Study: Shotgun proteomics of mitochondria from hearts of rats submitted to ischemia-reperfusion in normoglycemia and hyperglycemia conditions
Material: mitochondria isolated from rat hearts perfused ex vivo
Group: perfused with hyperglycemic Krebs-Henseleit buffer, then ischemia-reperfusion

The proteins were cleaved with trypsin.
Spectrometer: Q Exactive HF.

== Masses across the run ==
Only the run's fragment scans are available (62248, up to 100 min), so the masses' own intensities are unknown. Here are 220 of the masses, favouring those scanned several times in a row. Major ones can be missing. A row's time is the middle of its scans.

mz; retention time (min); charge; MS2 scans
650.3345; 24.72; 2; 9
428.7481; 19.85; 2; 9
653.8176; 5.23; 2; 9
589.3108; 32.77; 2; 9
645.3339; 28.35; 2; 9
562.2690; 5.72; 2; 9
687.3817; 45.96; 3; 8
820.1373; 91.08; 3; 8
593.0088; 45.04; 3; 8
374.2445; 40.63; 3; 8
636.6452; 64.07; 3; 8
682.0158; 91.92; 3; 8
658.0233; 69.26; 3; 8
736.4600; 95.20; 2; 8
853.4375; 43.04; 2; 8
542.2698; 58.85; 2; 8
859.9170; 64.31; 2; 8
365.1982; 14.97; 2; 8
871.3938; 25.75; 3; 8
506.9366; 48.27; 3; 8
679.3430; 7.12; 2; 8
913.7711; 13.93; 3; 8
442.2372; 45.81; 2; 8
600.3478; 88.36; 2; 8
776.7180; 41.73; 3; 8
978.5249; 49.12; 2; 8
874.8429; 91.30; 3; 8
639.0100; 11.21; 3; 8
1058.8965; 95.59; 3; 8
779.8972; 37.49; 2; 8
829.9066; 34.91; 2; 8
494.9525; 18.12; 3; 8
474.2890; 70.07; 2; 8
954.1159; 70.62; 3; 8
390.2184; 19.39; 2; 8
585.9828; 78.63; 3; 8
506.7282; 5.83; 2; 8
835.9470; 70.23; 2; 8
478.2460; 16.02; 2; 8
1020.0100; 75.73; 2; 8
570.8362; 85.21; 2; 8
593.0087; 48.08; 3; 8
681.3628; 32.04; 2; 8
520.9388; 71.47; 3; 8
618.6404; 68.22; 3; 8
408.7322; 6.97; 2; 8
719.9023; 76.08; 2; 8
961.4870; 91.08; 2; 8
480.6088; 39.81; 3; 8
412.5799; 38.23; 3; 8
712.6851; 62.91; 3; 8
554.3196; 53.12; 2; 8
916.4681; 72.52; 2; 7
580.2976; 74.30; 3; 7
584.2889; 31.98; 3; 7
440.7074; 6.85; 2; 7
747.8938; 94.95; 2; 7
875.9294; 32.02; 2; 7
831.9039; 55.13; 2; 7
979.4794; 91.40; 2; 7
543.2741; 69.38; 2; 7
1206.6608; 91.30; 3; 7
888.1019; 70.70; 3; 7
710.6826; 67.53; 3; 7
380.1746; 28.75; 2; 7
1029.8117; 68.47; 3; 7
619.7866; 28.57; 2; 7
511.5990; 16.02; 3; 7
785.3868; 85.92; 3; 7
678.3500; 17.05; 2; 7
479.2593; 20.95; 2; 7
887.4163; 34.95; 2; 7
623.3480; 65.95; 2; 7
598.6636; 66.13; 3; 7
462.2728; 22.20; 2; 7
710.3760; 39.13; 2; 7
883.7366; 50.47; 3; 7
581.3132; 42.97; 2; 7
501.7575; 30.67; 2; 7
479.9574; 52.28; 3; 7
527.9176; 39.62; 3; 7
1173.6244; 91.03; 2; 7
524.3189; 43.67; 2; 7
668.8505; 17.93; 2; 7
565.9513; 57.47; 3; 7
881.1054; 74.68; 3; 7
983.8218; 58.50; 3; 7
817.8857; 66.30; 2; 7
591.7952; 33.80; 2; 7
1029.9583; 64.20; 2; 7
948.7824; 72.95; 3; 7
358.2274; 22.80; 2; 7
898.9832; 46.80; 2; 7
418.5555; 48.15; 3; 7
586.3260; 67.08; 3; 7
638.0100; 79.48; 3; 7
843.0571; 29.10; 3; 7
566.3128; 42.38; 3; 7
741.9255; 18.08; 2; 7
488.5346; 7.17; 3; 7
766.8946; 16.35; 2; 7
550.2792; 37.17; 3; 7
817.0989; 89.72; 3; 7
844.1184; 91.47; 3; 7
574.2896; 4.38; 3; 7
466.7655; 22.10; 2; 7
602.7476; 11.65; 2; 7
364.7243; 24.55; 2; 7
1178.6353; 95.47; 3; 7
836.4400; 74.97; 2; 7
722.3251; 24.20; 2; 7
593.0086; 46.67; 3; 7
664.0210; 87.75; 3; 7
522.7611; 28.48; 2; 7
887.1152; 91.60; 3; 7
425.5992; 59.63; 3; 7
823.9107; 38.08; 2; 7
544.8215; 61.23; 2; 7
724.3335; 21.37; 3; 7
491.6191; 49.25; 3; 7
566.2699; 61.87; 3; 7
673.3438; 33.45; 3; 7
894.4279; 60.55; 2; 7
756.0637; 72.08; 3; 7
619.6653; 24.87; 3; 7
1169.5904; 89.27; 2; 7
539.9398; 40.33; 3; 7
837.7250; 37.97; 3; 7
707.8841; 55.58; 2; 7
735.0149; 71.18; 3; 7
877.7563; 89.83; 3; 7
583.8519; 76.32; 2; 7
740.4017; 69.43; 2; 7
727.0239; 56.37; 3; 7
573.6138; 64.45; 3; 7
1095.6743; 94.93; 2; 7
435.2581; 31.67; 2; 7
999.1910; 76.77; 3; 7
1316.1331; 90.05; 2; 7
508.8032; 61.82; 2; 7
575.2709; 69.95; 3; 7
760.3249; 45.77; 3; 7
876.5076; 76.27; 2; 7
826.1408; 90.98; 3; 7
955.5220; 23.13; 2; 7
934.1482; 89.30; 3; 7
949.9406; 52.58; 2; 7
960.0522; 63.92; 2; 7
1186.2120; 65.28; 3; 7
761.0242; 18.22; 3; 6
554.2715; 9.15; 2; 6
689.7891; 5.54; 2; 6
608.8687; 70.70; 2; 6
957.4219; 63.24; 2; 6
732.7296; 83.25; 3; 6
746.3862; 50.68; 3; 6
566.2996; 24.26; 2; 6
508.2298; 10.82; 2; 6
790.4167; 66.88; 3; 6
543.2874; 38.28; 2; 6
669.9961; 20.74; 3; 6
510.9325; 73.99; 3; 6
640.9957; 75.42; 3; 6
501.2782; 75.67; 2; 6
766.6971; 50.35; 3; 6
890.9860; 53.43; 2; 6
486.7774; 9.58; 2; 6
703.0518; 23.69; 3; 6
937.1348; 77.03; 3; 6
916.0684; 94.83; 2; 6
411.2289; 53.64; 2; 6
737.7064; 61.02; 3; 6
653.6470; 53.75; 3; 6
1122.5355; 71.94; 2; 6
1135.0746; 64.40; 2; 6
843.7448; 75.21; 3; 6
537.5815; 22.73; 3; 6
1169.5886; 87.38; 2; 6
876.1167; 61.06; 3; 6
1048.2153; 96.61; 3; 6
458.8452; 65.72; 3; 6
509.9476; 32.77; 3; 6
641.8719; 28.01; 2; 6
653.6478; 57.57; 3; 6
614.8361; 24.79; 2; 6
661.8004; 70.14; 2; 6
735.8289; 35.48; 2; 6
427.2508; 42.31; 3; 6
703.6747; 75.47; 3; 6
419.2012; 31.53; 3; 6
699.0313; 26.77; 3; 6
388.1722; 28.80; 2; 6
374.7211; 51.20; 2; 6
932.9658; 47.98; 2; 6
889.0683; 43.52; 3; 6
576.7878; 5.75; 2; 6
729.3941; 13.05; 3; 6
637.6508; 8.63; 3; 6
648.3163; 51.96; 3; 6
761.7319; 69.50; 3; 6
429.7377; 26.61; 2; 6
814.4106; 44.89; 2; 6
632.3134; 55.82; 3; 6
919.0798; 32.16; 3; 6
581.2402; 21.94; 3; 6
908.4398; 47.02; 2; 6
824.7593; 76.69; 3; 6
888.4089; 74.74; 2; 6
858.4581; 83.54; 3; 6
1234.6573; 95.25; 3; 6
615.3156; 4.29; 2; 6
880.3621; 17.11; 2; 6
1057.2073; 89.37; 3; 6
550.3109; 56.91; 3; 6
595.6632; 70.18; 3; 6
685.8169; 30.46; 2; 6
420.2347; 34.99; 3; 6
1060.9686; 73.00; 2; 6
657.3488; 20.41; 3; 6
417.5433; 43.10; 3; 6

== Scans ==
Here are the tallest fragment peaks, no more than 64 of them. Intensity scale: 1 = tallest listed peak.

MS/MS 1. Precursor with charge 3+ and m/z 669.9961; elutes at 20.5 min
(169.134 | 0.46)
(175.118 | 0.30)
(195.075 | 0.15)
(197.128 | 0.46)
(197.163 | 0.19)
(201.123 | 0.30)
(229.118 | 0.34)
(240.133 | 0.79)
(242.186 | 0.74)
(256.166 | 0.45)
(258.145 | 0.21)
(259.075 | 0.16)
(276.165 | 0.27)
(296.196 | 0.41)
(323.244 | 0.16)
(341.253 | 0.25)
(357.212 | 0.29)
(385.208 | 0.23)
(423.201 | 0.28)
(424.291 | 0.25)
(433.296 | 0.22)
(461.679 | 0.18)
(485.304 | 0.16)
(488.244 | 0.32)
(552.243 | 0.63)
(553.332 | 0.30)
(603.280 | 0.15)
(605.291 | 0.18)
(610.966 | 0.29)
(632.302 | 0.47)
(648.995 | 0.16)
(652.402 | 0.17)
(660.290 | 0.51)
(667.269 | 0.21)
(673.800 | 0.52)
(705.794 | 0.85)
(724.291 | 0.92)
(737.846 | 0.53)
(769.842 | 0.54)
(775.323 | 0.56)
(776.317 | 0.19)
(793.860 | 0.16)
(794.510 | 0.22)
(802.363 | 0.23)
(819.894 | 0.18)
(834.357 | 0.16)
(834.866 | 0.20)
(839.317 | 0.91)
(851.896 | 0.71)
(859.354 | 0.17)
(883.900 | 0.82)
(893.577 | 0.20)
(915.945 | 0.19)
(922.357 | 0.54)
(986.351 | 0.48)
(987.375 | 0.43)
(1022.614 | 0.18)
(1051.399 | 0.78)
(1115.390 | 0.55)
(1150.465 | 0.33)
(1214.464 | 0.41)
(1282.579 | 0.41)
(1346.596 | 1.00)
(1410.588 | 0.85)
Annotated peaks: y1 = 175.118, b2 = 242.186, y2 = 276.165, PVV internal = 296.196, b3-H2O = 323.244, b3 = 341.253, KVE internal = 357.212, y3 = 423.201, KPVV internal = 424.291, KVEK internal = 485.304, y4-CH4SO = 488.244, y4 = 552.243, y16 3+ = 632.302, y6-CH4SO = 660.290, y5 = 667.269, y12-CH4SO 2+ = 673.800, y12 2+ = 705.794, y6 = 724.291, y13-CH4SO 2+ = 737.846, y13 2+ = 769.842, y7-CH4SO = 775.323, b7 = 794.510, y14-CH4SO 2+ = 802.363, y14 2+ = 834.357, y14 2+ isotope = 834.866, y7 = 839.317, y15-CH4SO 2+ = 851.896, y15 2+ = 883.900, b8 = 893.577, y8-CH4SO = 922.357, y8 = 986.351, b9 = 1022.614, y9-CH4SO = 1051.399, y9 = 1115.390, y10-CH4SO = 1150.465, y10 = 1214.464, y12 = 1410.588
First choice: IKVEKPVVEM[Oxidation]DGDEM[Oxidation]TR 0.99
From: Isocitrate dehydrogenase [NADP], mitochondrial (Idh2, P56574)

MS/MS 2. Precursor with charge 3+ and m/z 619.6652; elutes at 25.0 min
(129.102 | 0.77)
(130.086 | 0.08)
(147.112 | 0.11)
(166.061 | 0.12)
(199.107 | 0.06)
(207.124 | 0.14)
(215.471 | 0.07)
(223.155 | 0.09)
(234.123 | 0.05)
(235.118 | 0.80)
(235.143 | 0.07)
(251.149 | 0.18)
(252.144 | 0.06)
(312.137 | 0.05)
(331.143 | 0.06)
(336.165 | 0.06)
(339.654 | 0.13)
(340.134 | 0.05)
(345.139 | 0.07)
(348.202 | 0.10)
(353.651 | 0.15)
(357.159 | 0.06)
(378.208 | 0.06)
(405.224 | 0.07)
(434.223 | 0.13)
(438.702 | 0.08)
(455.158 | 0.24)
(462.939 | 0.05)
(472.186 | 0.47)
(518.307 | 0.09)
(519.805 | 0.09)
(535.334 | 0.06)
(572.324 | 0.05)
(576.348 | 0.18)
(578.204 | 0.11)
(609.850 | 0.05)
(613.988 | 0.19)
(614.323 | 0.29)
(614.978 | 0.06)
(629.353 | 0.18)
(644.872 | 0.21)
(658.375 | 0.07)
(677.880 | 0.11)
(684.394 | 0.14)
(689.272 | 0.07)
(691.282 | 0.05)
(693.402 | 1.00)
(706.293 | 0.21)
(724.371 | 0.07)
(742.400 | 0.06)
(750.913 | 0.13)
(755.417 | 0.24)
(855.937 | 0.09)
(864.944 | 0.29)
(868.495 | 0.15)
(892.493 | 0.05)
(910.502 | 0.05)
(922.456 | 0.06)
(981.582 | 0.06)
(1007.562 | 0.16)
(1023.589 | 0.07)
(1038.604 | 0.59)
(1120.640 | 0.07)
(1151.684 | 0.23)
Annotated peaks: y1-H2O = 129.102, y1-NH3 = 130.086, y1 = 147.112, PH-CO internal = 207.124, HI-CO internal = 223.155, PH internal = 235.118, HI internal = 251.149, b2-NH3 = 340.134, b5-NH3 2+ = 345.139, PHI internal = 348.202, b5 2+ = 353.651, b2 = 357.159, y6 2+ = 378.208, PHIG internal = 405.224, y4 = 434.223, b7 2+ = 438.702, b3-NH3 = 455.158, b3 = 472.186, PHIGL internal = 518.307, y9 2+ = 519.805, y10 2+ = 576.348, C[Nethylmaleimide]DPH internal = 578.204, precursor-NH3 3+ = 613.988, precursor-NH3 3+ isotope = 614.323, y11 2+ = 644.872, y12-H2O 2+ = 684.394, b5-NH3 = 689.272, y12 2+ = 693.402, b5 = 706.293, y13-NH3 2+ = 742.400, y13 2+ = 750.913, y6 = 755.417, b14 2+ = 855.937, y14 2+ = 864.944, y7 = 868.495, y8 = 981.582, y9 = 1038.604, y10 = 1151.684
First choice: KC[Nethylmaleimide]DPHIGLLHR[Dimethyl]GTEK 0.85 or something unlisted 0.15
From: NADH dehydrogenase [ubiquinone] iron-sulfur protein 2, mitochondrial (Ndufs2, Q641Y2)

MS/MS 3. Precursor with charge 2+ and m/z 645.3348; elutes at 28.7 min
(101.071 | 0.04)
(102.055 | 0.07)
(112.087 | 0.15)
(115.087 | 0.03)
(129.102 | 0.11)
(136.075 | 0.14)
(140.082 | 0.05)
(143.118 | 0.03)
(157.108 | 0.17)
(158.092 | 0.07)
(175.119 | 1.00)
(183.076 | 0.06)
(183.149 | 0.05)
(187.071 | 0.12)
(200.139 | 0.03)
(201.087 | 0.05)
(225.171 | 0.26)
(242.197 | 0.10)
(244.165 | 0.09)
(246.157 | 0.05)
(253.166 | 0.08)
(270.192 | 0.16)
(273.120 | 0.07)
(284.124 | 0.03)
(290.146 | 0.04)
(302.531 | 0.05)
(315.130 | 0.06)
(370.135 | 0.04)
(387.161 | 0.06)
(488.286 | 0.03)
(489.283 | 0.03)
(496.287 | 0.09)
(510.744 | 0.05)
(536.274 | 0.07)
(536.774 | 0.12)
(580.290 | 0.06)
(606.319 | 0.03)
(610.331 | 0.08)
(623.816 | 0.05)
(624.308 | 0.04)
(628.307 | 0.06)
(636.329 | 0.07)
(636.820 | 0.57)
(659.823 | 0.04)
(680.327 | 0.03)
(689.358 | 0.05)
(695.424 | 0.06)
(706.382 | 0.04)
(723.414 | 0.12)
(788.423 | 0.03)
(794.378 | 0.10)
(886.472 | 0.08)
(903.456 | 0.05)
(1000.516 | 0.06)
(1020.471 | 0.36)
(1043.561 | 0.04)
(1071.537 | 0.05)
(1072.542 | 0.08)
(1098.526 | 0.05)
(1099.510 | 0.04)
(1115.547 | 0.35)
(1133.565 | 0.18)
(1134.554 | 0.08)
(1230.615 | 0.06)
Annotated peaks: imm. E = 102.055, imm. R-NH3 = 112.087, imm. Y = 136.075, y1-H2O = 157.108, y1-NH3 = 158.092, y1 = 175.119, a2 = 242.197, b2-NH3 = 253.166, b2 = 270.192, y2-NH3 = 273.120, y2 = 290.146, y3-NH3 = 387.161, b4 = 496.287, y8 2+ = 510.744, b5 = 610.331, precursor-H2O 2+ = 636.329, precursor-NH3 2+ = 636.820, a6 = 695.424, b6-NH3 = 706.382, b6 = 723.414, y6 = 794.378, b7 = 886.472, b8 = 1000.516, y8 = 1020.471, b9-NH3 = 1098.526, b9 = 1115.547, y9 = 1133.565
First choice: RLPENLYNDR 0.99
From: Cytochrome b-c1 complex subunit 7 (Uqcrb, K3W4V0)

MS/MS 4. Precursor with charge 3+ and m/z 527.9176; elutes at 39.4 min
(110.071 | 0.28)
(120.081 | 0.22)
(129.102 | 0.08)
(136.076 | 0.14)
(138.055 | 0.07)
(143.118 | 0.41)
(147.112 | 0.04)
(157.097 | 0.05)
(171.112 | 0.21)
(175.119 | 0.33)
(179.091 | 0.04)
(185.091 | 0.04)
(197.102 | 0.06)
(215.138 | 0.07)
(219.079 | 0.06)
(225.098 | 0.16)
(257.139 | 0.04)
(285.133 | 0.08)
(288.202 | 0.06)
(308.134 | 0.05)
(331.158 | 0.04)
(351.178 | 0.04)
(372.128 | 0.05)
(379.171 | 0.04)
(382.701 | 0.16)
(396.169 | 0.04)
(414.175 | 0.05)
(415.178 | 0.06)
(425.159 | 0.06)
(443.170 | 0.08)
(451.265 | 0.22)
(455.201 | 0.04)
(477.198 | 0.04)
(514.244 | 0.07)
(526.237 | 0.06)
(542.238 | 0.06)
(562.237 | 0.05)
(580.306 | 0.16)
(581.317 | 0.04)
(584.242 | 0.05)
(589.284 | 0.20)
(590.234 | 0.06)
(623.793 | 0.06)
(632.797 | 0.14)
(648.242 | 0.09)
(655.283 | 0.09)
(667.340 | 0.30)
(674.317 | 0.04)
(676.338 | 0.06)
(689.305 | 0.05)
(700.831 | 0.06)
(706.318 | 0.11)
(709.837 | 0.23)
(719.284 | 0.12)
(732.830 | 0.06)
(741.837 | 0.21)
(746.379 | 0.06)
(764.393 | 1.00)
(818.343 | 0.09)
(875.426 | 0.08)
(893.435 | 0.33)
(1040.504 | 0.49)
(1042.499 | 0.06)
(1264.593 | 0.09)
Annotated peaks: imm. H = 110.071, imm. F = 120.081, imm. Y = 136.076, a2 = 143.118, PS-CO internal = 157.097, b2 = 171.112, y1 = 175.119, PS internal = 185.091, SH-CO internal = 197.102, AM[Oxidation] internal = 219.079, SH internal = 225.098, HF-CO internal = 257.139, HF internal = 285.133, y2 = 288.202, y6 2+ = 382.701, HFE-H2O internal = 396.169, HFE internal = 414.175, AM[Oxidation]SH internal = 443.170, y3 = 451.265, PSEY internal = 477.198, a5 = 514.244, b5 = 542.238, y4 = 580.306, y9 2+ = 589.284, y10-H2O 2+ = 623.793, y10 2+ = 632.797, y5 = 667.340, y11-CH4SO 2+ = 674.317, b6 = 689.305, y11 2+ = 706.318, y12-CH4SO 2+ = 709.837, y12-H2O 2+ = 732.830, y12 2+ = 741.837, y6-H2O = 746.379, y6 = 764.393, b7 = 818.343, y7-H2O = 875.426, y7 = 893.435, y8 = 1040.504, y10 = 1264.593
First choice: VAM[Oxidation]SHFEPSEYIR 0.99
From: Aconitate hydratase, mitochondrial (Aco2, Q9ER34)

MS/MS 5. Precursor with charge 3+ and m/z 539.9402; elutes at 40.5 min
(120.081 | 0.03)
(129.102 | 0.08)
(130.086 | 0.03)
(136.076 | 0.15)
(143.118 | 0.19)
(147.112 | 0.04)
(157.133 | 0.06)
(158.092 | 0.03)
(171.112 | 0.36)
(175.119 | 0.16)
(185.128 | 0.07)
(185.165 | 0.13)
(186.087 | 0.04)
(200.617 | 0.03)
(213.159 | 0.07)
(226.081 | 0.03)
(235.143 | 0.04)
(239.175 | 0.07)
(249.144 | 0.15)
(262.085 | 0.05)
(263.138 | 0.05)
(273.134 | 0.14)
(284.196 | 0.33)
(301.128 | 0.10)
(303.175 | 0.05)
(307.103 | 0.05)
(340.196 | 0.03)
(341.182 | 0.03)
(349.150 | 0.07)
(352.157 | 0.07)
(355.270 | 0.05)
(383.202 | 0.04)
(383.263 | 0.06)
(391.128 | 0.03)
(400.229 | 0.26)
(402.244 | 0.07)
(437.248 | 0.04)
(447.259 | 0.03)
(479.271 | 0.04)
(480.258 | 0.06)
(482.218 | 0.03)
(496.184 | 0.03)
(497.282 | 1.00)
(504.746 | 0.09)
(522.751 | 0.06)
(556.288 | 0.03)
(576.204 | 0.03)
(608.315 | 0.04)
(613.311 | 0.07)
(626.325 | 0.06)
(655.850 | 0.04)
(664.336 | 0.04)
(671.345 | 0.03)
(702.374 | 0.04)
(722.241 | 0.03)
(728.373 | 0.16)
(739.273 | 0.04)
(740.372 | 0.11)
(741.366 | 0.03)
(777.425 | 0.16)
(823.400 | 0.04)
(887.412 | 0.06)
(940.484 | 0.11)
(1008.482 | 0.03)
Annotated peaks: imm. Y = 136.076, a2 = 143.118, AL-CO internal = 157.133, y1-NH3 = 158.092, b2 = 171.112, y1 = 175.119, AL internal = 185.128, LV-CO internal = 185.165, GQ internal = 186.087, y4 2+ = 200.617, LV internal = 213.159, VY-CO internal = 235.143, y5 2+ = 249.144, M[Oxidation]N internal = 262.085, VY internal = 263.138, b3 = 284.196, y3 = 303.175, YGQ internal = 349.150, a4 = 355.270, y4-NH3 = 383.202, b4 = 383.263, M[Oxidation]NE internal = 391.128, y4 = 400.229, ALVY internal = 447.259, y5-NH3 = 480.258, YGQM[Oxidation] internal = 496.184, y5 = 497.282, y6-H2O = 608.315, y6 = 626.325, y7 = 740.372, y8-CH4SO = 823.400, y8 = 887.412, y10-CH4SO = 1008.482
First choice: VALVYGQM[Oxidation]NEPPGAR 0.99
From: ATP synthase F(1) complex catalytic subunit beta, mitochondrial (Atp5f1b, P10719)

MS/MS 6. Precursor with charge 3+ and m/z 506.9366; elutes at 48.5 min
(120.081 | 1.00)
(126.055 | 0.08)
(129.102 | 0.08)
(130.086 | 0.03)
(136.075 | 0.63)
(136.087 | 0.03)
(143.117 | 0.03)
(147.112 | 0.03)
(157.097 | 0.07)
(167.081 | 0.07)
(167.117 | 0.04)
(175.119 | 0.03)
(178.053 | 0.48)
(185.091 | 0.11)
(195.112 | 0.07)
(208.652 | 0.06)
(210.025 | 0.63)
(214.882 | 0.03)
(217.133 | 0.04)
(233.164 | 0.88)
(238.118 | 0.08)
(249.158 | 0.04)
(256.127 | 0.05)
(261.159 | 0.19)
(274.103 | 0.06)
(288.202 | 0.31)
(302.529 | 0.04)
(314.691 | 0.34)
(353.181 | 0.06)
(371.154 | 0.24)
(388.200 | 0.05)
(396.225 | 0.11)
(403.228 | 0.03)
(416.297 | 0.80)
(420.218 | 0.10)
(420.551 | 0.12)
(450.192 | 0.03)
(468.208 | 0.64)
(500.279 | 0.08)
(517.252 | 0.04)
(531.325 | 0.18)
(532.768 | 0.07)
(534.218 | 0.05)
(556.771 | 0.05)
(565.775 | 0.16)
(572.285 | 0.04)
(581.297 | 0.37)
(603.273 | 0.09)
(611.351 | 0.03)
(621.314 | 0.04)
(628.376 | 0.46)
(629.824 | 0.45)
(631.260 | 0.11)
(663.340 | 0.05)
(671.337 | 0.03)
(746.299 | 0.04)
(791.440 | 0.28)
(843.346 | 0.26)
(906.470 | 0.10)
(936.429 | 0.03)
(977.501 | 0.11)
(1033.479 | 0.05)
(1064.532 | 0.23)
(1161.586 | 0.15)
Annotated peaks: imm. F = 120.081, y1-H2O = 129.102, y1-NH3 = 130.086, imm. Y = 136.075, y1 = 147.112, PS-CO internal = 157.097, PS-H2O internal = 167.081, PP-CO internal = 167.117, PS internal = 185.091, PP internal = 195.112, y3 2+ = 208.652, a2 = 233.164, PSA-H2O internal = 238.118, PSA internal = 256.127, b2 = 261.159, SAD internal = 274.103, y5 2+ = 314.691, PPSA internal = 353.181, PSAD internal = 371.154, y6 2+ = 396.225, y3 = 416.297, y11 3+ = 420.218, y11 3+ isotope = 420.551, PPSAD internal = 468.208, y4 = 531.325, y9 2+ = 532.768, PSADY internal = 534.218, y10 2+ = 581.297, y5-NH3 = 611.351, y11-NH3 2+ = 621.314, y5 = 628.376, y11 2+ = 629.824, y6 = 791.440, y7 = 906.470, y8 = 977.501, y9 = 1064.532, y10 = 1161.586
First choice: LFPPSADYPDLRK 0.99
From: Creatine kinase S-type, mitochondrial (Ckmt2, P09605)

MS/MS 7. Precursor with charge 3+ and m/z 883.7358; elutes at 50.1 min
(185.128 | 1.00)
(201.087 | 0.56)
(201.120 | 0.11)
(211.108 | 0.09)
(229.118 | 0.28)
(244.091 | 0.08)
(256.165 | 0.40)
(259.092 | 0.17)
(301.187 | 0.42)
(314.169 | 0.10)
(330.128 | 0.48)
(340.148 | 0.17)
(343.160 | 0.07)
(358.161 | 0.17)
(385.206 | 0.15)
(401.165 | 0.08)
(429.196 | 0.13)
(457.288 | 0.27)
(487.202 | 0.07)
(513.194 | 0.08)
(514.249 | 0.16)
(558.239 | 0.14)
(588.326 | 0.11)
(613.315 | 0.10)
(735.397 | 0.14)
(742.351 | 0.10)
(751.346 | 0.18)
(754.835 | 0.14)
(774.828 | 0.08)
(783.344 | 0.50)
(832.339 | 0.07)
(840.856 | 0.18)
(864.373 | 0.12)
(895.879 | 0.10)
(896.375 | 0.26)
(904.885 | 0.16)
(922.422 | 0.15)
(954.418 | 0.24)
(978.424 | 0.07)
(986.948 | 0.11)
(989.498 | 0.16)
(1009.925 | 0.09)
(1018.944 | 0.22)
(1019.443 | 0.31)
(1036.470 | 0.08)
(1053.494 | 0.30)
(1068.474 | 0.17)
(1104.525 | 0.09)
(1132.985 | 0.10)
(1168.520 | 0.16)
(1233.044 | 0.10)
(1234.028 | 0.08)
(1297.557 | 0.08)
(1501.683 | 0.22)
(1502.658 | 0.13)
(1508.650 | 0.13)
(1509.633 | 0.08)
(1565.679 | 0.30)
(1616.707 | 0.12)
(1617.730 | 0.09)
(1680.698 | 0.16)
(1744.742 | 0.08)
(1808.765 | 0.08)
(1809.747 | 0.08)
Annotated peaks: b2 = 185.128, AE internal = 201.087, EV-H2O internal = 211.108, EV internal = 229.118, QD internal = 244.091, b3 = 256.165, EE internal = 259.092, y3 = 301.187, LAE internal = 314.169, AEE internal = 330.128, EEV-H2O internal = 340.148, VQD internal = 343.160, EEV internal = 358.161, b4 = 385.206, AEEV internal = 429.196, y4 = 457.288, EEVE internal = 487.202, PNEDG internal = 513.194, b5 = 514.249, y5 = 588.326, b6 = 613.315, y6 = 735.397, b7 = 742.351, y14-CH4SO 2+ = 751.346, y13 2+ = 754.835, y14-NH3 2+ = 774.828, y14 2+ = 783.344, y15-NH3 2+ = 832.339, y15 2+ = 840.856, y16-H2O 2+ = 895.879, y16-NH3 2+ = 896.375, y16 2+ = 904.885, y17-CH4SO 2+ = 922.422, y17 2+ = 954.418, y9-CH4SO = 989.498, y18-H2O 2+ = 1009.925, y18 2+ = 1018.944, y18 2+ isotope = 1019.443, y9-NH3 = 1036.470, y9 = 1053.494, y19 2+ = 1068.474, y10-CH4SO = 1104.525, y20 2+ = 1132.985, y10 = 1168.520, y22 2+ = 1233.044, y11 = 1297.557, y14-CH4SO = 1501.683, y13 = 1508.650, y14 = 1565.679, y15-CH4SO = 1616.707, y15 = 1680.698, y16 = 1808.765
First choice: ALAEEVEVQDGPNEDGNM[Oxidation]FMRPGK 0.99
From: Cytochrome c-1 (Cyc1, D3ZFQ8)

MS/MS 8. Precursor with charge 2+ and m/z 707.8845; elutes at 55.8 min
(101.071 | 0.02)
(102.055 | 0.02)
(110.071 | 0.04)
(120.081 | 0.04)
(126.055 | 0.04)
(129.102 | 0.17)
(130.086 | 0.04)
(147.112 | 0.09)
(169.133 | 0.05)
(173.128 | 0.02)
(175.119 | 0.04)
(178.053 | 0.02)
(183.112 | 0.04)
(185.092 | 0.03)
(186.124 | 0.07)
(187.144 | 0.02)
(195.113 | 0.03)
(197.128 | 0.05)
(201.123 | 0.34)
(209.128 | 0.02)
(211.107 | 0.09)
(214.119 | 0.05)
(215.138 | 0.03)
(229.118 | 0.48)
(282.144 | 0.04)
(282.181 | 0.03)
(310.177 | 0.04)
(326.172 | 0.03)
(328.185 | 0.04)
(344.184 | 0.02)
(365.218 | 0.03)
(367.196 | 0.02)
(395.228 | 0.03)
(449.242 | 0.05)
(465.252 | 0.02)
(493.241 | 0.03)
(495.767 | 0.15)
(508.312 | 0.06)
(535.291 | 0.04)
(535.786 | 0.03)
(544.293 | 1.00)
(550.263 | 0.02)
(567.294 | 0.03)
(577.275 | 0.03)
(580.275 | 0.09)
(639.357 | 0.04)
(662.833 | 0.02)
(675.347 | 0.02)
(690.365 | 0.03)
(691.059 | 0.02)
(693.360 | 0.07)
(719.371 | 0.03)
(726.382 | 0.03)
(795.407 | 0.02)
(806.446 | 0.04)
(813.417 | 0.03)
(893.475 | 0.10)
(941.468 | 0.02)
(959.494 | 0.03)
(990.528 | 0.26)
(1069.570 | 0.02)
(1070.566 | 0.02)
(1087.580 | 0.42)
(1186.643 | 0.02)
Annotated peaks: imm. Q = 101.071, a1 = 102.055, y1-H2O = 129.102, y1-NH3 = 130.086, y1 = 147.112, VP-CO internal = 169.133, PS internal = 185.092, PP internal = 195.113, VP internal = 197.128, a2 = 201.123, b2-H2O = 211.107, b2 = 229.118, PPS internal = 282.144, b3-H2O = 310.177, b3 = 328.185, PPSI internal = 395.228, y9 2+ = 495.767, PPSII internal = 508.312, y10-H2O 2+ = 535.291, y10-NH3 2+ = 535.786, y10 2+ = 544.293, y5 = 580.275, PPSIIM internal = 639.357, y6-H2O = 675.347, y6 = 693.360, y7 = 806.446, y8 = 893.475, y9 = 990.528, y10-H2O = 1069.570, y10-H2O isotope = 1070.566, y10 = 1087.580, y11 = 1186.643
First choice: EVVPPSIIMSSQK 0.99
From: NADH dehydrogenase [ubiquinone] 1 alpha subcomplex subunit 7 (Ndufa7, F7FE81)

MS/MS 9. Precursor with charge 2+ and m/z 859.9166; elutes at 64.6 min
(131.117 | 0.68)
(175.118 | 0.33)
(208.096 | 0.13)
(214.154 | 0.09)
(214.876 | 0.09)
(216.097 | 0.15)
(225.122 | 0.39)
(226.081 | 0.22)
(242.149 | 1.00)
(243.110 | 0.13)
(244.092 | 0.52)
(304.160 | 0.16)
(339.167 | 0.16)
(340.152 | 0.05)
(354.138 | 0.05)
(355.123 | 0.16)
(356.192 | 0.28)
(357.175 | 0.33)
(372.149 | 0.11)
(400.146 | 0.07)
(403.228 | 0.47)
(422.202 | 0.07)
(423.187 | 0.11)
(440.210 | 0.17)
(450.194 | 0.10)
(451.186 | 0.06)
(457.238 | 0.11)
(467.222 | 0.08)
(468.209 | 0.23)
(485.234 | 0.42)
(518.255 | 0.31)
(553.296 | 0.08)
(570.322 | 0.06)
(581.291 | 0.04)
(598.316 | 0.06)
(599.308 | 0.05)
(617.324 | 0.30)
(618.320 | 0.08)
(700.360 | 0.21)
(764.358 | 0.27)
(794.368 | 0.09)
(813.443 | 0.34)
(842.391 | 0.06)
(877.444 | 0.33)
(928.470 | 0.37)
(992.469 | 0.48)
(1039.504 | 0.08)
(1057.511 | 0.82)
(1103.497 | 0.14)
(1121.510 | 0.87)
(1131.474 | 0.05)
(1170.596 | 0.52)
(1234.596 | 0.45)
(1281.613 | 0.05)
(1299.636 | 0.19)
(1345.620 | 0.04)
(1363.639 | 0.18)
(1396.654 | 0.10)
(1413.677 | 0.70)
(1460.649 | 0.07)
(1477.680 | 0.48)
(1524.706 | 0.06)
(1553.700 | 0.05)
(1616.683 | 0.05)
Annotated peaks: y1 = 175.118, a2 = 214.154, NE-CO internal = 216.097, b2-NH3 = 225.122, NE-H2O internal = 226.081, b2 = 242.149, QN internal = 243.110, NE internal = 244.092, y2 = 304.160, b3-NH3 = 339.167, QNE-H2O internal = 354.138, b3 = 356.192, NEI internal = 357.175, QNE internal = 372.149, y3 = 403.228, a4 = 457.238, b4-H2O = 467.222, b4-NH3 = 468.209, b4 = 485.234, y4 = 518.255, a5 = 570.322, b5-NH3 = 581.291, b5 = 598.316, y5-H2O = 599.308, y5 = 617.324, y6-CH4SO = 700.360, y6 = 764.358, y13-H2O 2+ = 794.368, y7-CH4SO = 813.443, b7 = 842.391, y7 = 877.444, y8-CH4SO = 928.470, y8 = 992.469, y9-CH4SO = 1057.511, y9-H2O = 1103.497, y9 = 1121.510, y10-CH4SO = 1170.596, y10 = 1234.596, y11-CH4SO = 1299.636, y11-H2O = 1345.620, y11 = 1363.639, y12-CH4SO = 1413.677, y12-NH3 = 1460.649, y12 = 1477.680
First choice: LQNEIEDLM[Oxidation]VDVER 0.99
From: Myosin-6 (Myh6, P02563) (or a close relative)

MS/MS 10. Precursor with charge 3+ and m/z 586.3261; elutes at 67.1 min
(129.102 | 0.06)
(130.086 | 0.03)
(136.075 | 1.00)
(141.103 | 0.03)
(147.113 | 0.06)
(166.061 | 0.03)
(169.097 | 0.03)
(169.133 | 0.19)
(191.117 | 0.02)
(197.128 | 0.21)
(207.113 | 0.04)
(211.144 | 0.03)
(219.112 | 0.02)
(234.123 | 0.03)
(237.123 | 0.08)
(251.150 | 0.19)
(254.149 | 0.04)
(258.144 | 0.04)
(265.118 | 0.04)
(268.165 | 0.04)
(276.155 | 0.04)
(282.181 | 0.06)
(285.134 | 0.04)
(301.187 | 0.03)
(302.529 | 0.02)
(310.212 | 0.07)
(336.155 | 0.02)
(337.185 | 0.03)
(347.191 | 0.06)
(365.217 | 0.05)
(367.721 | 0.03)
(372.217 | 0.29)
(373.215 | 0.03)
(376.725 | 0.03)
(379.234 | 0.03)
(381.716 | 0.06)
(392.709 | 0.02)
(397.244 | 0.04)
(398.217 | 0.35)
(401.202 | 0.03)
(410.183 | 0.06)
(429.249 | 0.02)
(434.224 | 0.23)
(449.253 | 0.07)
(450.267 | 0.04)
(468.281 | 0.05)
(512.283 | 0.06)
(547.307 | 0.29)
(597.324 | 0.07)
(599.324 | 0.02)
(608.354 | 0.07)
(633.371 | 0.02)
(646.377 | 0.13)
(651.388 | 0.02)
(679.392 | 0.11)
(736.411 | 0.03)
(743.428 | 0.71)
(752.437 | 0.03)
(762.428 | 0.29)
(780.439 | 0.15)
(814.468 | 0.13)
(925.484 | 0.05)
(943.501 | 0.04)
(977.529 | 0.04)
Annotated peaks: y1-H2O = 129.102, y1-NH3 = 130.086, imm. Y = 136.075, AP-CO internal = 141.103, y1 = 147.113, AP internal = 169.097, PV-CO internal = 169.133, PV internal = 197.128, PL internal = 211.144, TY-CO internal = 237.123, b2 = 251.150, y2-H2O = 258.144, TY internal = 265.118, APV internal = 268.165, y2 = 276.155, PLA internal = 282.181, HF internal = 285.134, PVI internal = 310.212, ATY internal = 336.155, y3 = 347.191, y7 2+ = 372.217, b7-H2O 2+ = 381.716, PVIS internal = 397.244, b3 = 398.217, ISAE internal = 401.202, FPLA internal = 429.249, y4 = 434.224, PVISA internal = 468.281, y5 = 547.307, PVISAE internal = 597.324, b5 = 608.354, y6 = 646.377, b6 = 679.392, y7 = 743.428, b7-H2O = 762.428, b7 = 780.439, y8 = 814.468, b8-H2O = 925.484, b8 = 943.501, y9 = 977.529
First choice: IHFPLATYAPVISAEK 0.99
From: Tubulin alpha-4A chain (Tuba4a, Q5XIF6) (or a close relative)

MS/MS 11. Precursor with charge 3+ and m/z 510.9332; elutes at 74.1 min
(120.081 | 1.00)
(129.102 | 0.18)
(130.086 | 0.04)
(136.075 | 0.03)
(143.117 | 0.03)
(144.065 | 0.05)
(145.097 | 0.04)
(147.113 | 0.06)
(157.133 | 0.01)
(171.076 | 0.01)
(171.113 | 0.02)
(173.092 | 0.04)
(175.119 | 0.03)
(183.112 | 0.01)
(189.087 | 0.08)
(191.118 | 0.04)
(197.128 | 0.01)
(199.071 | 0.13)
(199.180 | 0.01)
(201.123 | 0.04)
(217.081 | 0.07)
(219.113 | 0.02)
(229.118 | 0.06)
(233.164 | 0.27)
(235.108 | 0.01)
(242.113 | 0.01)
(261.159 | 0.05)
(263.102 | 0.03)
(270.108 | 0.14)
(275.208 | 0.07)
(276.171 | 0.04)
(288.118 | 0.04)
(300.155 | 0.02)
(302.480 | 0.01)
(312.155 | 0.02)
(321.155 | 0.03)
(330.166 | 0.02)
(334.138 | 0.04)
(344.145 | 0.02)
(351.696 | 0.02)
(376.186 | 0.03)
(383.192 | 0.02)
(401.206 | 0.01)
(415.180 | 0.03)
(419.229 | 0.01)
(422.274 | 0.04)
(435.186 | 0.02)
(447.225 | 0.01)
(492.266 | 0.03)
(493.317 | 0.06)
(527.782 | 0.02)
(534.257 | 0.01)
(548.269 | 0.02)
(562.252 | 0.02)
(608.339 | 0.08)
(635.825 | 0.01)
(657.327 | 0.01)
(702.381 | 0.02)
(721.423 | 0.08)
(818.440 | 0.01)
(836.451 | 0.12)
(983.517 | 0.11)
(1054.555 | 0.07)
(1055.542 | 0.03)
Annotated peaks: imm. F = 120.081, y1-H2O = 129.102, y1-NH3 = 130.086, TA-CO internal = 145.097, y1 = 147.113, TA internal = 173.092, DT-CO internal = 189.087, AF-CO internal = 191.118, DT-H2O internal = 199.071, LD-CO internal = 201.123, DT internal = 217.081, AF internal = 219.113, LD internal = 229.118, a2 = 233.164, FD-CO internal = 235.108, b2 = 261.159, FD internal = 263.102, DTA-H2O internal = 270.108, y2 = 275.208, FK internal = 276.171, DTA internal = 288.118, LDA internal = 300.155, LDT-H2O internal = 312.155, LDT internal = 330.166, AFD internal = 334.138, DLD internal = 344.145, b3 = 376.186, DLDA internal = 415.180, y3 = 422.274, DTAF internal = 435.186, AFDL internal = 447.225, y8 2+ = 492.266, y4 = 493.317, y9 2+ = 527.782, b5 = 548.269, y5 = 608.339, y6 = 721.423, y7-H2O = 818.440, y7 = 836.451, y8 = 983.517, y9 = 1054.555
First choice: FLDTAFDLDAFKK 0.99
From: 2-oxoglutarate dehydrogenase complex component E1 (Ogdh, Q5XI78)

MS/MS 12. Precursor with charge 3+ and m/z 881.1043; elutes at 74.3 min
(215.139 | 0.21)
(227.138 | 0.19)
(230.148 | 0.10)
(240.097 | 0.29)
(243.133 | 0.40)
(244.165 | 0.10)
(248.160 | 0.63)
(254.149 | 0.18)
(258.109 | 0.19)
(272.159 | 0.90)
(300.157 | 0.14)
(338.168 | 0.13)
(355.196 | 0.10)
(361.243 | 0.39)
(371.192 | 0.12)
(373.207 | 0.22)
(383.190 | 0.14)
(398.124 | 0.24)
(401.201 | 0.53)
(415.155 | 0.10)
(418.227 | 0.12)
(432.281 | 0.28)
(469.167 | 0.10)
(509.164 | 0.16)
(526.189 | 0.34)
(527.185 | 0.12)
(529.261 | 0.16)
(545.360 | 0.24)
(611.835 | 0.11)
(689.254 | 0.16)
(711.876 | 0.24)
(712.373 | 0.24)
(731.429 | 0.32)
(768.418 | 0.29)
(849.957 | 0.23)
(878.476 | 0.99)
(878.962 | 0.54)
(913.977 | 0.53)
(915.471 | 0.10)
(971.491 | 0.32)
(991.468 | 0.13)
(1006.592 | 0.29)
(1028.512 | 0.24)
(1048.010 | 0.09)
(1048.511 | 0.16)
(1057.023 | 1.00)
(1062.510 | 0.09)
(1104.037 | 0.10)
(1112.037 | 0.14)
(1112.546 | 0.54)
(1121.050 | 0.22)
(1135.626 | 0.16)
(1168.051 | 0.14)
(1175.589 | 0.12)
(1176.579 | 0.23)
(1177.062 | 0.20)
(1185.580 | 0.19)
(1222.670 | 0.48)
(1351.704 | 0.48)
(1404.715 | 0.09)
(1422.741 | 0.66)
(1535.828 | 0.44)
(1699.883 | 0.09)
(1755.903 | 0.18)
Annotated peaks: LT internal = 215.139, y2-H2O = 230.148, EQ-H2O internal = 240.097, LE internal = 243.133, a3 = 244.165, y2 = 248.160, b3-H2O = 254.149, EQ internal = 258.109, b3 = 272.159, GLE internal = 300.157, y3 = 361.243, LEQ internal = 371.192, a4 = 373.207, b4-H2O = 383.190, b4 = 401.201, QGND internal = 415.155, y4 = 432.281, b5 = 529.261, y5 = 545.360, y11 2+ = 611.835, y13 2+ = 711.876, y13 2+ isotope = 712.373, y7 = 731.429, y14 2+ = 768.418, y15 2+ = 849.957, y17 2+ = 913.977, y18 2+ = 971.491, y9 = 1006.592, y19 2+ = 1028.512, y20-H2O 2+ = 1048.010, y20-NH3 2+ = 1048.511, y20 2+ = 1057.023, y21-H2O 2+ = 1112.037, y21-NH3 2+ = 1112.546, y21 2+ = 1121.050, y10 = 1135.626, y22-H2O 2+ = 1176.579, y22-NH3 2+ = 1177.062, y22 2+ = 1185.580, y11 = 1222.670, y12 = 1351.704, y13 = 1422.741, y14 = 1535.828, y16 = 1755.903
First choice: TGLEQGNDAGYLAESEKFGELALTK 0.99
From: Trifunctional enzyme subunit alpha, mitochondrial (Hadha, Q64428)

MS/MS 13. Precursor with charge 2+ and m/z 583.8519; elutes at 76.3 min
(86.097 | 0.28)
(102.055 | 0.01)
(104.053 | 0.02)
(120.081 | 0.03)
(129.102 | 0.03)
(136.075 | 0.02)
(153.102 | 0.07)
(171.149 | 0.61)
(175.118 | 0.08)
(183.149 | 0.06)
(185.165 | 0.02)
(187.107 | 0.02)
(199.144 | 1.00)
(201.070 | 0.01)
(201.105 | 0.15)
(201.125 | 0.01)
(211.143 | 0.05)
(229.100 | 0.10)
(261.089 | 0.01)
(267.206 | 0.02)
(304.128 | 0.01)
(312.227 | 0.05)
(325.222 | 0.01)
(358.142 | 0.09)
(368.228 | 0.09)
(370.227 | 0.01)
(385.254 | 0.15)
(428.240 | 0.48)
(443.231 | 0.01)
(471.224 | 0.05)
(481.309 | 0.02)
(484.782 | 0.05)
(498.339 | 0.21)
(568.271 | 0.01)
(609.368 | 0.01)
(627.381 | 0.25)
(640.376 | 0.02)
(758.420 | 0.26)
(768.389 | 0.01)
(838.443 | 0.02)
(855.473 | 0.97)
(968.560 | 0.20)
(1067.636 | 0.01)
Annotated peaks: imm. L/I = 86.097, imm. E = 102.055, imm. M = 104.053, a2 = 171.149, y1 = 175.118, LP-CO internal = 183.149, b2 = 199.144, PM-CO internal = 201.105, LP internal = 211.143, PM internal = 229.100, ME internal = 261.089, b3 = 312.227, PME internal = 358.142, y3-NH3 = 368.228, y3 = 385.254, y7 2+ = 428.240, LPME internal = 471.224, y4-NH3 = 481.309, y8 2+ = 484.782, y4 = 498.339, y5-H2O = 609.368, y5 = 627.381, y6 = 758.420, y7-NH3 = 838.443, y7 = 855.473, y8 = 968.560
First choice: VVLPMELPIR 0.99
From: Cytochrome c oxidase subunit 2 (Mt-co2, P00406)

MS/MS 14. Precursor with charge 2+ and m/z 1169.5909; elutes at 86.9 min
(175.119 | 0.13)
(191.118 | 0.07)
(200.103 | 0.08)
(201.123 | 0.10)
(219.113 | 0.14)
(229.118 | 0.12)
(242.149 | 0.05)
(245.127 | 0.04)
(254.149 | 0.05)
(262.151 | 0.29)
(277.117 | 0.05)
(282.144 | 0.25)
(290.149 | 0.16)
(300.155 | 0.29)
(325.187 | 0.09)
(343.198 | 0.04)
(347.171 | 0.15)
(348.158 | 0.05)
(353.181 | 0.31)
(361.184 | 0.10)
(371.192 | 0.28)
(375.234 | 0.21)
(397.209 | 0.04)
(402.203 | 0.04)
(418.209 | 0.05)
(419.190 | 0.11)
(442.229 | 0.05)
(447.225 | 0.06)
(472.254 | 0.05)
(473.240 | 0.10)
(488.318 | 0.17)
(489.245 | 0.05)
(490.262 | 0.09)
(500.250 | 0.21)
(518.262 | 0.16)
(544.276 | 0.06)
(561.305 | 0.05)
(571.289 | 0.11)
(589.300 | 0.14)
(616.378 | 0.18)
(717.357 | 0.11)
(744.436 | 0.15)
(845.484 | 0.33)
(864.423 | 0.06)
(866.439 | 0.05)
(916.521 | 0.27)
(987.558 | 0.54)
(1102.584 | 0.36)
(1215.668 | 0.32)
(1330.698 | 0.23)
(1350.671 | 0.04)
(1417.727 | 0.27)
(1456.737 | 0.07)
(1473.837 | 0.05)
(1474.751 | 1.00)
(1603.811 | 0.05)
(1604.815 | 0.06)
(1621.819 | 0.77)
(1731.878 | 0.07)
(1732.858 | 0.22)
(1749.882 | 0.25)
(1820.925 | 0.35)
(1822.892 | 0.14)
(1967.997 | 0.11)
Annotated peaks: y1 = 175.119, AF-CO internal = 191.118, AQ internal = 200.103, a2 = 201.123, AF internal = 219.113, b2 = 229.118, QL internal = 242.149, y2-NH3 = 245.127, y2 = 262.151, b3-H2O = 282.144, AAF internal = 290.149, b3 = 300.155, a4 = 343.198, FAQ internal = 347.171, b4-H2O = 353.181, b4 = 371.192, y3 = 375.234, AFAQ internal = 418.209, y4 = 488.318, b5-H2O = 500.250, b5 = 518.262, a6 = 561.305, b6-H2O = 571.289, b6 = 589.300, y5 = 616.378, b7 = 717.357, y6 = 744.436, y7 = 845.484, b8 = 864.423, y16-H2O 2+ = 866.439, y8 = 916.521, y9 = 987.558, y10 = 1102.584, y11 = 1215.668, y12 = 1330.698, y13 = 1417.727, y14-H2O = 1456.737, y14 = 1474.751, y15-H2O = 1603.811, y15-H2O isotope = 1604.815, y15 = 1621.819, y16-H2O = 1731.878, y16-NH3 = 1732.858, y16 = 1749.882, y17 = 1820.925, y18 = 1967.997
First choice: EVAAFAQFGSDLDAATQQLLSR 0.99
From: ATP synthase F(1) complex subunit alpha, mitochondrial (Atp5f1a, P15999)

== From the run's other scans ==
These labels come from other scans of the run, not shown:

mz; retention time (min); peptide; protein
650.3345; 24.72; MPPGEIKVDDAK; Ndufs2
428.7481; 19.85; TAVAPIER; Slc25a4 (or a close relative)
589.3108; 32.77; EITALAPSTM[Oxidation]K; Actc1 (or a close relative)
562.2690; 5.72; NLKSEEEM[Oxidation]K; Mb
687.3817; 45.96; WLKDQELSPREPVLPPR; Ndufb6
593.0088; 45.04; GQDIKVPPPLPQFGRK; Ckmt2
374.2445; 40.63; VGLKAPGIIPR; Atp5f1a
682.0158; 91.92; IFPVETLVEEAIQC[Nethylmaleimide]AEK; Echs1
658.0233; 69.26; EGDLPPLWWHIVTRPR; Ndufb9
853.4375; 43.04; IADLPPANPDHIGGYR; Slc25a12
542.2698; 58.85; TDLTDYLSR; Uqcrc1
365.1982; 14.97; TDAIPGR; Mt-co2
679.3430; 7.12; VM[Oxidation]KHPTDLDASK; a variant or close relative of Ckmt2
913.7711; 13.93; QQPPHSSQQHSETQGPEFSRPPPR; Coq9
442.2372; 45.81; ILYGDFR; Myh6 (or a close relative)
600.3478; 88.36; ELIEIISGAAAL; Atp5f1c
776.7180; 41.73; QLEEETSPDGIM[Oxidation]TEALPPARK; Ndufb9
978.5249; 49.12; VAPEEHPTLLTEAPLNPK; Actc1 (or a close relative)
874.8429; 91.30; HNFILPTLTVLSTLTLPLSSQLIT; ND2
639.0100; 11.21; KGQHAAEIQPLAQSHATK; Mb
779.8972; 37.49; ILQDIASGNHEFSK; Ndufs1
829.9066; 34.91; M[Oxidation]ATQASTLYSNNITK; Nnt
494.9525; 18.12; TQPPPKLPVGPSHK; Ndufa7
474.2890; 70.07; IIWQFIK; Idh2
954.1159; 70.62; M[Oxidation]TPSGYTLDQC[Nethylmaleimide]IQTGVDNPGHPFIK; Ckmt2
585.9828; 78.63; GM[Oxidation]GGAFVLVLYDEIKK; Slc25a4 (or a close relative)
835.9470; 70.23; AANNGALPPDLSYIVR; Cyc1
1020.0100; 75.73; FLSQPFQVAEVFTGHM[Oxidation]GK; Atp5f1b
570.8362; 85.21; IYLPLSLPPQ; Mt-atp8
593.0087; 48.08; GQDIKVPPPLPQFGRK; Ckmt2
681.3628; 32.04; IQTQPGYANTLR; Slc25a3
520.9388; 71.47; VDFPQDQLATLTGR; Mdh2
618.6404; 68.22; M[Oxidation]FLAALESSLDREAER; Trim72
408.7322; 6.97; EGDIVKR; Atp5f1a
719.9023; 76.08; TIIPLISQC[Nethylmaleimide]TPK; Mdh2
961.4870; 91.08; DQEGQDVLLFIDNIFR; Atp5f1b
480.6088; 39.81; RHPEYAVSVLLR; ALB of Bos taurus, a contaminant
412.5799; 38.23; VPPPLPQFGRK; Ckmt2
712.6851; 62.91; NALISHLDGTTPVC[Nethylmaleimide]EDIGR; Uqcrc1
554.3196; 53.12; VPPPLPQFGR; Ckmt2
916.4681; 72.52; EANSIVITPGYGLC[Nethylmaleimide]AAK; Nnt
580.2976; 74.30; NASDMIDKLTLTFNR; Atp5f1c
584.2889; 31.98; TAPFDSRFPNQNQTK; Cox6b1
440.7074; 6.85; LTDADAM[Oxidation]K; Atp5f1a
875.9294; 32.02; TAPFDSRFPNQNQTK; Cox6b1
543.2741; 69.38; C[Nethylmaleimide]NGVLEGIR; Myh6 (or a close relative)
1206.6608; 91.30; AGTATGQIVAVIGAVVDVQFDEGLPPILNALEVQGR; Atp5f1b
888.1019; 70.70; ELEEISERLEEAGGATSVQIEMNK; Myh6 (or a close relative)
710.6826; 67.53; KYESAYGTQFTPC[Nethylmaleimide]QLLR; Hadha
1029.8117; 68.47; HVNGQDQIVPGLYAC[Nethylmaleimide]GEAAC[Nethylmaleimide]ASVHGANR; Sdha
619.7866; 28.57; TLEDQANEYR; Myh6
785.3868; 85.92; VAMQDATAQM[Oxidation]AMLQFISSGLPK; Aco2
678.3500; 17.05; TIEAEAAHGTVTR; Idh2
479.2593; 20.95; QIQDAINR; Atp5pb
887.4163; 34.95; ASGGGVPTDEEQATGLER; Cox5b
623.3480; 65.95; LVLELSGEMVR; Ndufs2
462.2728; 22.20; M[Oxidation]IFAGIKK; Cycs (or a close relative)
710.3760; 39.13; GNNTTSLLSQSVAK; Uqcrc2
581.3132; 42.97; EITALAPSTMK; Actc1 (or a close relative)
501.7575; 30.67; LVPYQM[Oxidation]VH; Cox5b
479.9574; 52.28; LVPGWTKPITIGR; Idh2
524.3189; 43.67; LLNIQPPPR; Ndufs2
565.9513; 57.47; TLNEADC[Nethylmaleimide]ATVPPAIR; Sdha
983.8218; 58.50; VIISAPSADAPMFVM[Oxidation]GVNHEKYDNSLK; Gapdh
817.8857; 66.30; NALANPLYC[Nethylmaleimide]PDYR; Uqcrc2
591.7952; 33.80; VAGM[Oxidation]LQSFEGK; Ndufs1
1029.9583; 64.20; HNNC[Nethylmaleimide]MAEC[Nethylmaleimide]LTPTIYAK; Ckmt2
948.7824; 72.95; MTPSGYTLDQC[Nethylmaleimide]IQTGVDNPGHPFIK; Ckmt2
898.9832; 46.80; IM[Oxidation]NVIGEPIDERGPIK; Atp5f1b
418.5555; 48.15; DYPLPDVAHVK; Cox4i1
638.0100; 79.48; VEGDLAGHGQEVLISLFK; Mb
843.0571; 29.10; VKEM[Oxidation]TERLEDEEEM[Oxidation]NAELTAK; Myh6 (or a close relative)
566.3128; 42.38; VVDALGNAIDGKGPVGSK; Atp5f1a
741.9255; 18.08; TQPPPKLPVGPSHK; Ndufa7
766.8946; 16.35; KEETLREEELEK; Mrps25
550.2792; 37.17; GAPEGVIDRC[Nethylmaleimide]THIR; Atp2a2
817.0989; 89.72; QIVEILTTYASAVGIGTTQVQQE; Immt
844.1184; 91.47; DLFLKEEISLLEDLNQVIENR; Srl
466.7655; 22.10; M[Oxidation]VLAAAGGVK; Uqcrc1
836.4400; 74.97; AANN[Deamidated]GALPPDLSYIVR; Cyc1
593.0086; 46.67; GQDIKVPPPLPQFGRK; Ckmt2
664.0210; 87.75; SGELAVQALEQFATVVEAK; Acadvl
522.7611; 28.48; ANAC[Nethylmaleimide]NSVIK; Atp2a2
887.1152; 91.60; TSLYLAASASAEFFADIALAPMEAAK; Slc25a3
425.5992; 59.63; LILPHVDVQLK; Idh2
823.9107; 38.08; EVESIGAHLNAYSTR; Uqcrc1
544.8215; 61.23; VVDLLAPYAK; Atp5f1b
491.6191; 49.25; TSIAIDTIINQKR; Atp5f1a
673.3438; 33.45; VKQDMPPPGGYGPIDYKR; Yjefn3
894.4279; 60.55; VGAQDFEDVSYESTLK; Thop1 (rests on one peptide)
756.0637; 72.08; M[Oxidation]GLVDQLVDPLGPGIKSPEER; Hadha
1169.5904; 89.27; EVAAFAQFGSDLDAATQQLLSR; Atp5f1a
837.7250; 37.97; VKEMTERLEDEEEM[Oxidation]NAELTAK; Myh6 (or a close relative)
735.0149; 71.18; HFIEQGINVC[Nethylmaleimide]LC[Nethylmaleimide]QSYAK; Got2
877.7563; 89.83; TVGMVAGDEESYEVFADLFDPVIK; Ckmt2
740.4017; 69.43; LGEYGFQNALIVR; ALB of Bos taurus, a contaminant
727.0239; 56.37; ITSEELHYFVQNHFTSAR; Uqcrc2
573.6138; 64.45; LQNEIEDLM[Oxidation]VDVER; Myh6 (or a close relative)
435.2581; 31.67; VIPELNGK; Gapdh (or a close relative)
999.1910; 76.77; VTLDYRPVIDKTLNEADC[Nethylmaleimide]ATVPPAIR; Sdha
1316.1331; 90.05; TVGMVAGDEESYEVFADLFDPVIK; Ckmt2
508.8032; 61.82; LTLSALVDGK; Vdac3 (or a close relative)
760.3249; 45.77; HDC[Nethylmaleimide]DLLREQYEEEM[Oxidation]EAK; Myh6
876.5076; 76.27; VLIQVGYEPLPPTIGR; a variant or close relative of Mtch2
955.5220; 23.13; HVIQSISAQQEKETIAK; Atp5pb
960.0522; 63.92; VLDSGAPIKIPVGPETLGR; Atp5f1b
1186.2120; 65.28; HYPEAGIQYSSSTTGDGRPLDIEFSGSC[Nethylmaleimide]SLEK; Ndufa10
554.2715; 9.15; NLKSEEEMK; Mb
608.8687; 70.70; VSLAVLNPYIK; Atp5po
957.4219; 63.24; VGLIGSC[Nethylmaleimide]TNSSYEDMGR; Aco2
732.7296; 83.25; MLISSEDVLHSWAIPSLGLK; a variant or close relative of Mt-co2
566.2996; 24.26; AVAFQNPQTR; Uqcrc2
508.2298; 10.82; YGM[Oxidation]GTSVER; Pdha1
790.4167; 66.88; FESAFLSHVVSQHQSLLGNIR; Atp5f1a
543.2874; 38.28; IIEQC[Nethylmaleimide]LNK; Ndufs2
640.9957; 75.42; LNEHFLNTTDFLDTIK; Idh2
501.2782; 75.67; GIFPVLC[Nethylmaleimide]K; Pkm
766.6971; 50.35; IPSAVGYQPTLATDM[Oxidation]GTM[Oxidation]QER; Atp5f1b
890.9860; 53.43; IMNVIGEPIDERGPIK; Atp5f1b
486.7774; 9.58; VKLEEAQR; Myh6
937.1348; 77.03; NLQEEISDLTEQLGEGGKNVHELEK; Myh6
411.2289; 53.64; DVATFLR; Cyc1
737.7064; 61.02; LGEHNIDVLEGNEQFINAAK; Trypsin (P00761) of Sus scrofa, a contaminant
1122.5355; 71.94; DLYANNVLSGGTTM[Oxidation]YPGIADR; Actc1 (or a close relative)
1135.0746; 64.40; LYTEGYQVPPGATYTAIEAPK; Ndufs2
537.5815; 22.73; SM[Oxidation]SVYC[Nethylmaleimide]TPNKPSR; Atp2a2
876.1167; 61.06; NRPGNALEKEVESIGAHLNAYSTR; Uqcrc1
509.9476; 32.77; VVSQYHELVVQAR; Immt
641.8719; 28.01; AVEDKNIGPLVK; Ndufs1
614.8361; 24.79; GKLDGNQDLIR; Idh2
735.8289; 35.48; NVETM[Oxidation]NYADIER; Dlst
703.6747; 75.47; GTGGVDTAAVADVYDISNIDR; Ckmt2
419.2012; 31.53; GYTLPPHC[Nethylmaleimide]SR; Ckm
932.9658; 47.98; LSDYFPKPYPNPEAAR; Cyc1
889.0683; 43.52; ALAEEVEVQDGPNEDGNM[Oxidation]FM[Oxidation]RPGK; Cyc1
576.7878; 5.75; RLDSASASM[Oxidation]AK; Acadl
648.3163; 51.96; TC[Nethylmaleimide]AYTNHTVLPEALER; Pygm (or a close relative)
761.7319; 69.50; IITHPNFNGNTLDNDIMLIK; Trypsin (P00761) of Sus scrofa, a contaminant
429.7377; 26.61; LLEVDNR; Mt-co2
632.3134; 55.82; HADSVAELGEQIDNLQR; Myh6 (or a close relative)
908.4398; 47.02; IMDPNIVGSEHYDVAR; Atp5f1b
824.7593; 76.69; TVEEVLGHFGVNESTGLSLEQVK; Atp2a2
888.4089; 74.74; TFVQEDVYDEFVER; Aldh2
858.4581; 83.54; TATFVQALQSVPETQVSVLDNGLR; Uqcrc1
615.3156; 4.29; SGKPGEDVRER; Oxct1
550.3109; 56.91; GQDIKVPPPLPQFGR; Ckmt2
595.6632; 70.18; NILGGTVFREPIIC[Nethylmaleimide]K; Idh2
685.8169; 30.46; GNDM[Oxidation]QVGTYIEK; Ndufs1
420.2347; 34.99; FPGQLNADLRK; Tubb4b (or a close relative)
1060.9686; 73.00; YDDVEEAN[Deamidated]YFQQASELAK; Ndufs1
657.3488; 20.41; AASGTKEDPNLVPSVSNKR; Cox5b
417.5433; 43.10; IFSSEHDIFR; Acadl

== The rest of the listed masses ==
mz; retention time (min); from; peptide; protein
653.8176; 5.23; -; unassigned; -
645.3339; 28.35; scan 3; RLPENLYNDR; Uqcrb
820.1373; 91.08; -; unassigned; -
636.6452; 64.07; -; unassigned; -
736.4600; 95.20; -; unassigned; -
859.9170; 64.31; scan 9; LQNEIEDLM[Oxidation]VDVER; Myh6 (or a close relative)
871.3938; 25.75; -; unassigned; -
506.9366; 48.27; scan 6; LFPPSADYPDLRK; Ckmt2
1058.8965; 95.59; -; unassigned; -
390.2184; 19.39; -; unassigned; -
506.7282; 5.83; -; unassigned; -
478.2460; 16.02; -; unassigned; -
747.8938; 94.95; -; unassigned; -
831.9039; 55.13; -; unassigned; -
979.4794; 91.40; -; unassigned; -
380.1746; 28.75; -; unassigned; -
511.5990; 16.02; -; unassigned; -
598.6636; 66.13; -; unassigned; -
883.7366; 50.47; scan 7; ALAEEVEVQDGPNEDGNM[Oxidation]FMRPGK; Cyc1
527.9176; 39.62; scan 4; VAM[Oxidation]SHFEPSEYIR; Aco2
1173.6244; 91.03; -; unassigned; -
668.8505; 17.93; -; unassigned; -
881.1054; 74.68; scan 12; TGLEQGNDAGYLAESEKFGELALTK; Hadha
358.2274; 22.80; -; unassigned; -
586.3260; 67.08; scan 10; IHFPLATYAPVISAEK; Tuba4a (or a close relative)
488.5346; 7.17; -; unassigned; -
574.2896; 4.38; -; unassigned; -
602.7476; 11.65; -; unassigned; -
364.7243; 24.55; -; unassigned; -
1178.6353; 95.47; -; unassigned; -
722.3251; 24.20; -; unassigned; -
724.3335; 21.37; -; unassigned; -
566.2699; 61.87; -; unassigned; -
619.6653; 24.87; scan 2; KC[Nethylmaleimide]DPHIGLLHR[Dimethyl]GTEK; Ndufs2
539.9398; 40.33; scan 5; VALVYGQM[Oxidation]NEPPGAR; Atp5f1b
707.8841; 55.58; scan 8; EVVPPSIIMSSQK; Ndufa7
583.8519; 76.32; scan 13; VVLPMELPIR; Mt-co2
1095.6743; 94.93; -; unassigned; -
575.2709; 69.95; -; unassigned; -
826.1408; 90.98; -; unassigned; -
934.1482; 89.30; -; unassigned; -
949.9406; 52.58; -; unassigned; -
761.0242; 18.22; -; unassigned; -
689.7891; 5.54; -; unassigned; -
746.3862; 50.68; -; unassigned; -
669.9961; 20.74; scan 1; IKVEKPVVEM[Oxidation]DGDEM[Oxidation]TR; Idh2
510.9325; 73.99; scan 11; FLDTAFDLDAFKK; Ogdh
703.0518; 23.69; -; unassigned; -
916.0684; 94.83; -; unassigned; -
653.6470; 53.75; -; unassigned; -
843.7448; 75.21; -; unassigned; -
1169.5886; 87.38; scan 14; EVAAFAQFGSDLDAATQQLLSR; Atp5f1a
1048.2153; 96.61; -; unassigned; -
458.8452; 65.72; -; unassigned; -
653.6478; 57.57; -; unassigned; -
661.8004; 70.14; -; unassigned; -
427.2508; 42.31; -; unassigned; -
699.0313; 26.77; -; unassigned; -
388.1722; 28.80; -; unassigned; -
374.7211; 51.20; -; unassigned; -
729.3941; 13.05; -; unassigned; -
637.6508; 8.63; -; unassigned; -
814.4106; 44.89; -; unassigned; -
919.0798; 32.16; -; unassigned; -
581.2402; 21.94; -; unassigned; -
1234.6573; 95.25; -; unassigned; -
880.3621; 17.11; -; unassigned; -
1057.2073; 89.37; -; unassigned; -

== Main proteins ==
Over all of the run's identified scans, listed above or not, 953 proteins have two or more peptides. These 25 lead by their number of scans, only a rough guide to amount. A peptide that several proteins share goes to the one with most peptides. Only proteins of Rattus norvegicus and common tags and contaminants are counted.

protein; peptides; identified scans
Myosin-6 (Myh6, P02563); 240; 1316
ATP synthase F(1) complex catalytic subunit beta, mitochondrial (Atp5f1b, P10719); 59; 1081
ATP synthase F(1) complex subunit alpha, mitochondrial (Atp5f1a, P15999); 85; 955
Creatine kinase S-type, mitochondrial (Ckmt2, P09605); 47; 556
ADP/ATP translocase 1 (Slc25a4, Q05962); 46; 479
Sarcoplasmic/endoplasmic reticulum calcium ATPase 2 (Atp2a2, P11507); 75; 459
Titin (Ttn, A0A8I5ZU83); 338; 405
Actin, alpha cardiac muscle 1 (Actc1, P68035) (or a close relative); 39; 365
proton-translocating NAD(P)(+) transhydrogenase (Nnt, A0A8I6A0P0); 73; 364
NADH-ubiquinone oxidoreductase 75 kDa subunit, mitochondrial (Ndufs1, Q66HF1); 64; 351
Aconitate hydratase, mitochondrial (Aco2, Q9ER34); 74; 349
Trifunctional enzyme subunit alpha, mitochondrial (Hadha, Q64428); 73; 334
Isocitrate dehydrogenase [NADP], mitochondrial (Idh2, P56574); 45; 303
2-oxoglutarate dehydrogenase complex component E1 (Ogdh, Q5XI78); 65; 273
Succinate dehydrogenase [ubiquinone] flavoprotein subunit, mitochondrial (Sdha, Q920L2); 44; 263
Cytochrome b-c1 complex subunit 1, mitochondrial (Uqcrc1, Q68FY0); 32; 254
Long-chain-fatty-acid--CoA ligase 1 (Acsl1, P18163); 52; 248
NADH dehydrogenase [ubiquinone] iron-sulfur protein 2, mitochondrial (Ndufs2, Q641Y2); 40; 237
Very long-chain specific acyl-CoA dehydrogenase, mitochondrial (Acadvl, P45953); 53; 223
Glyceraldehyde-3-phosphate dehydrogenase (Gapdh, P04797); 37; 201
Long-chain specific acyl-CoA dehydrogenase, mitochondrial (Acadl, P15650); 36; 201
Cytochrome b-c1 complex subunit 2, mitochondrial (Uqcrc2, P32551); 32; 201
MICOS complex subunit Mic60 (Immt, Q3KR86); 59; 200
Malate dehydrogenase, mitochondrial (Mdh2, P04636); 37; 198
Creatine kinase M-type (Ckm, P00564); 43; 195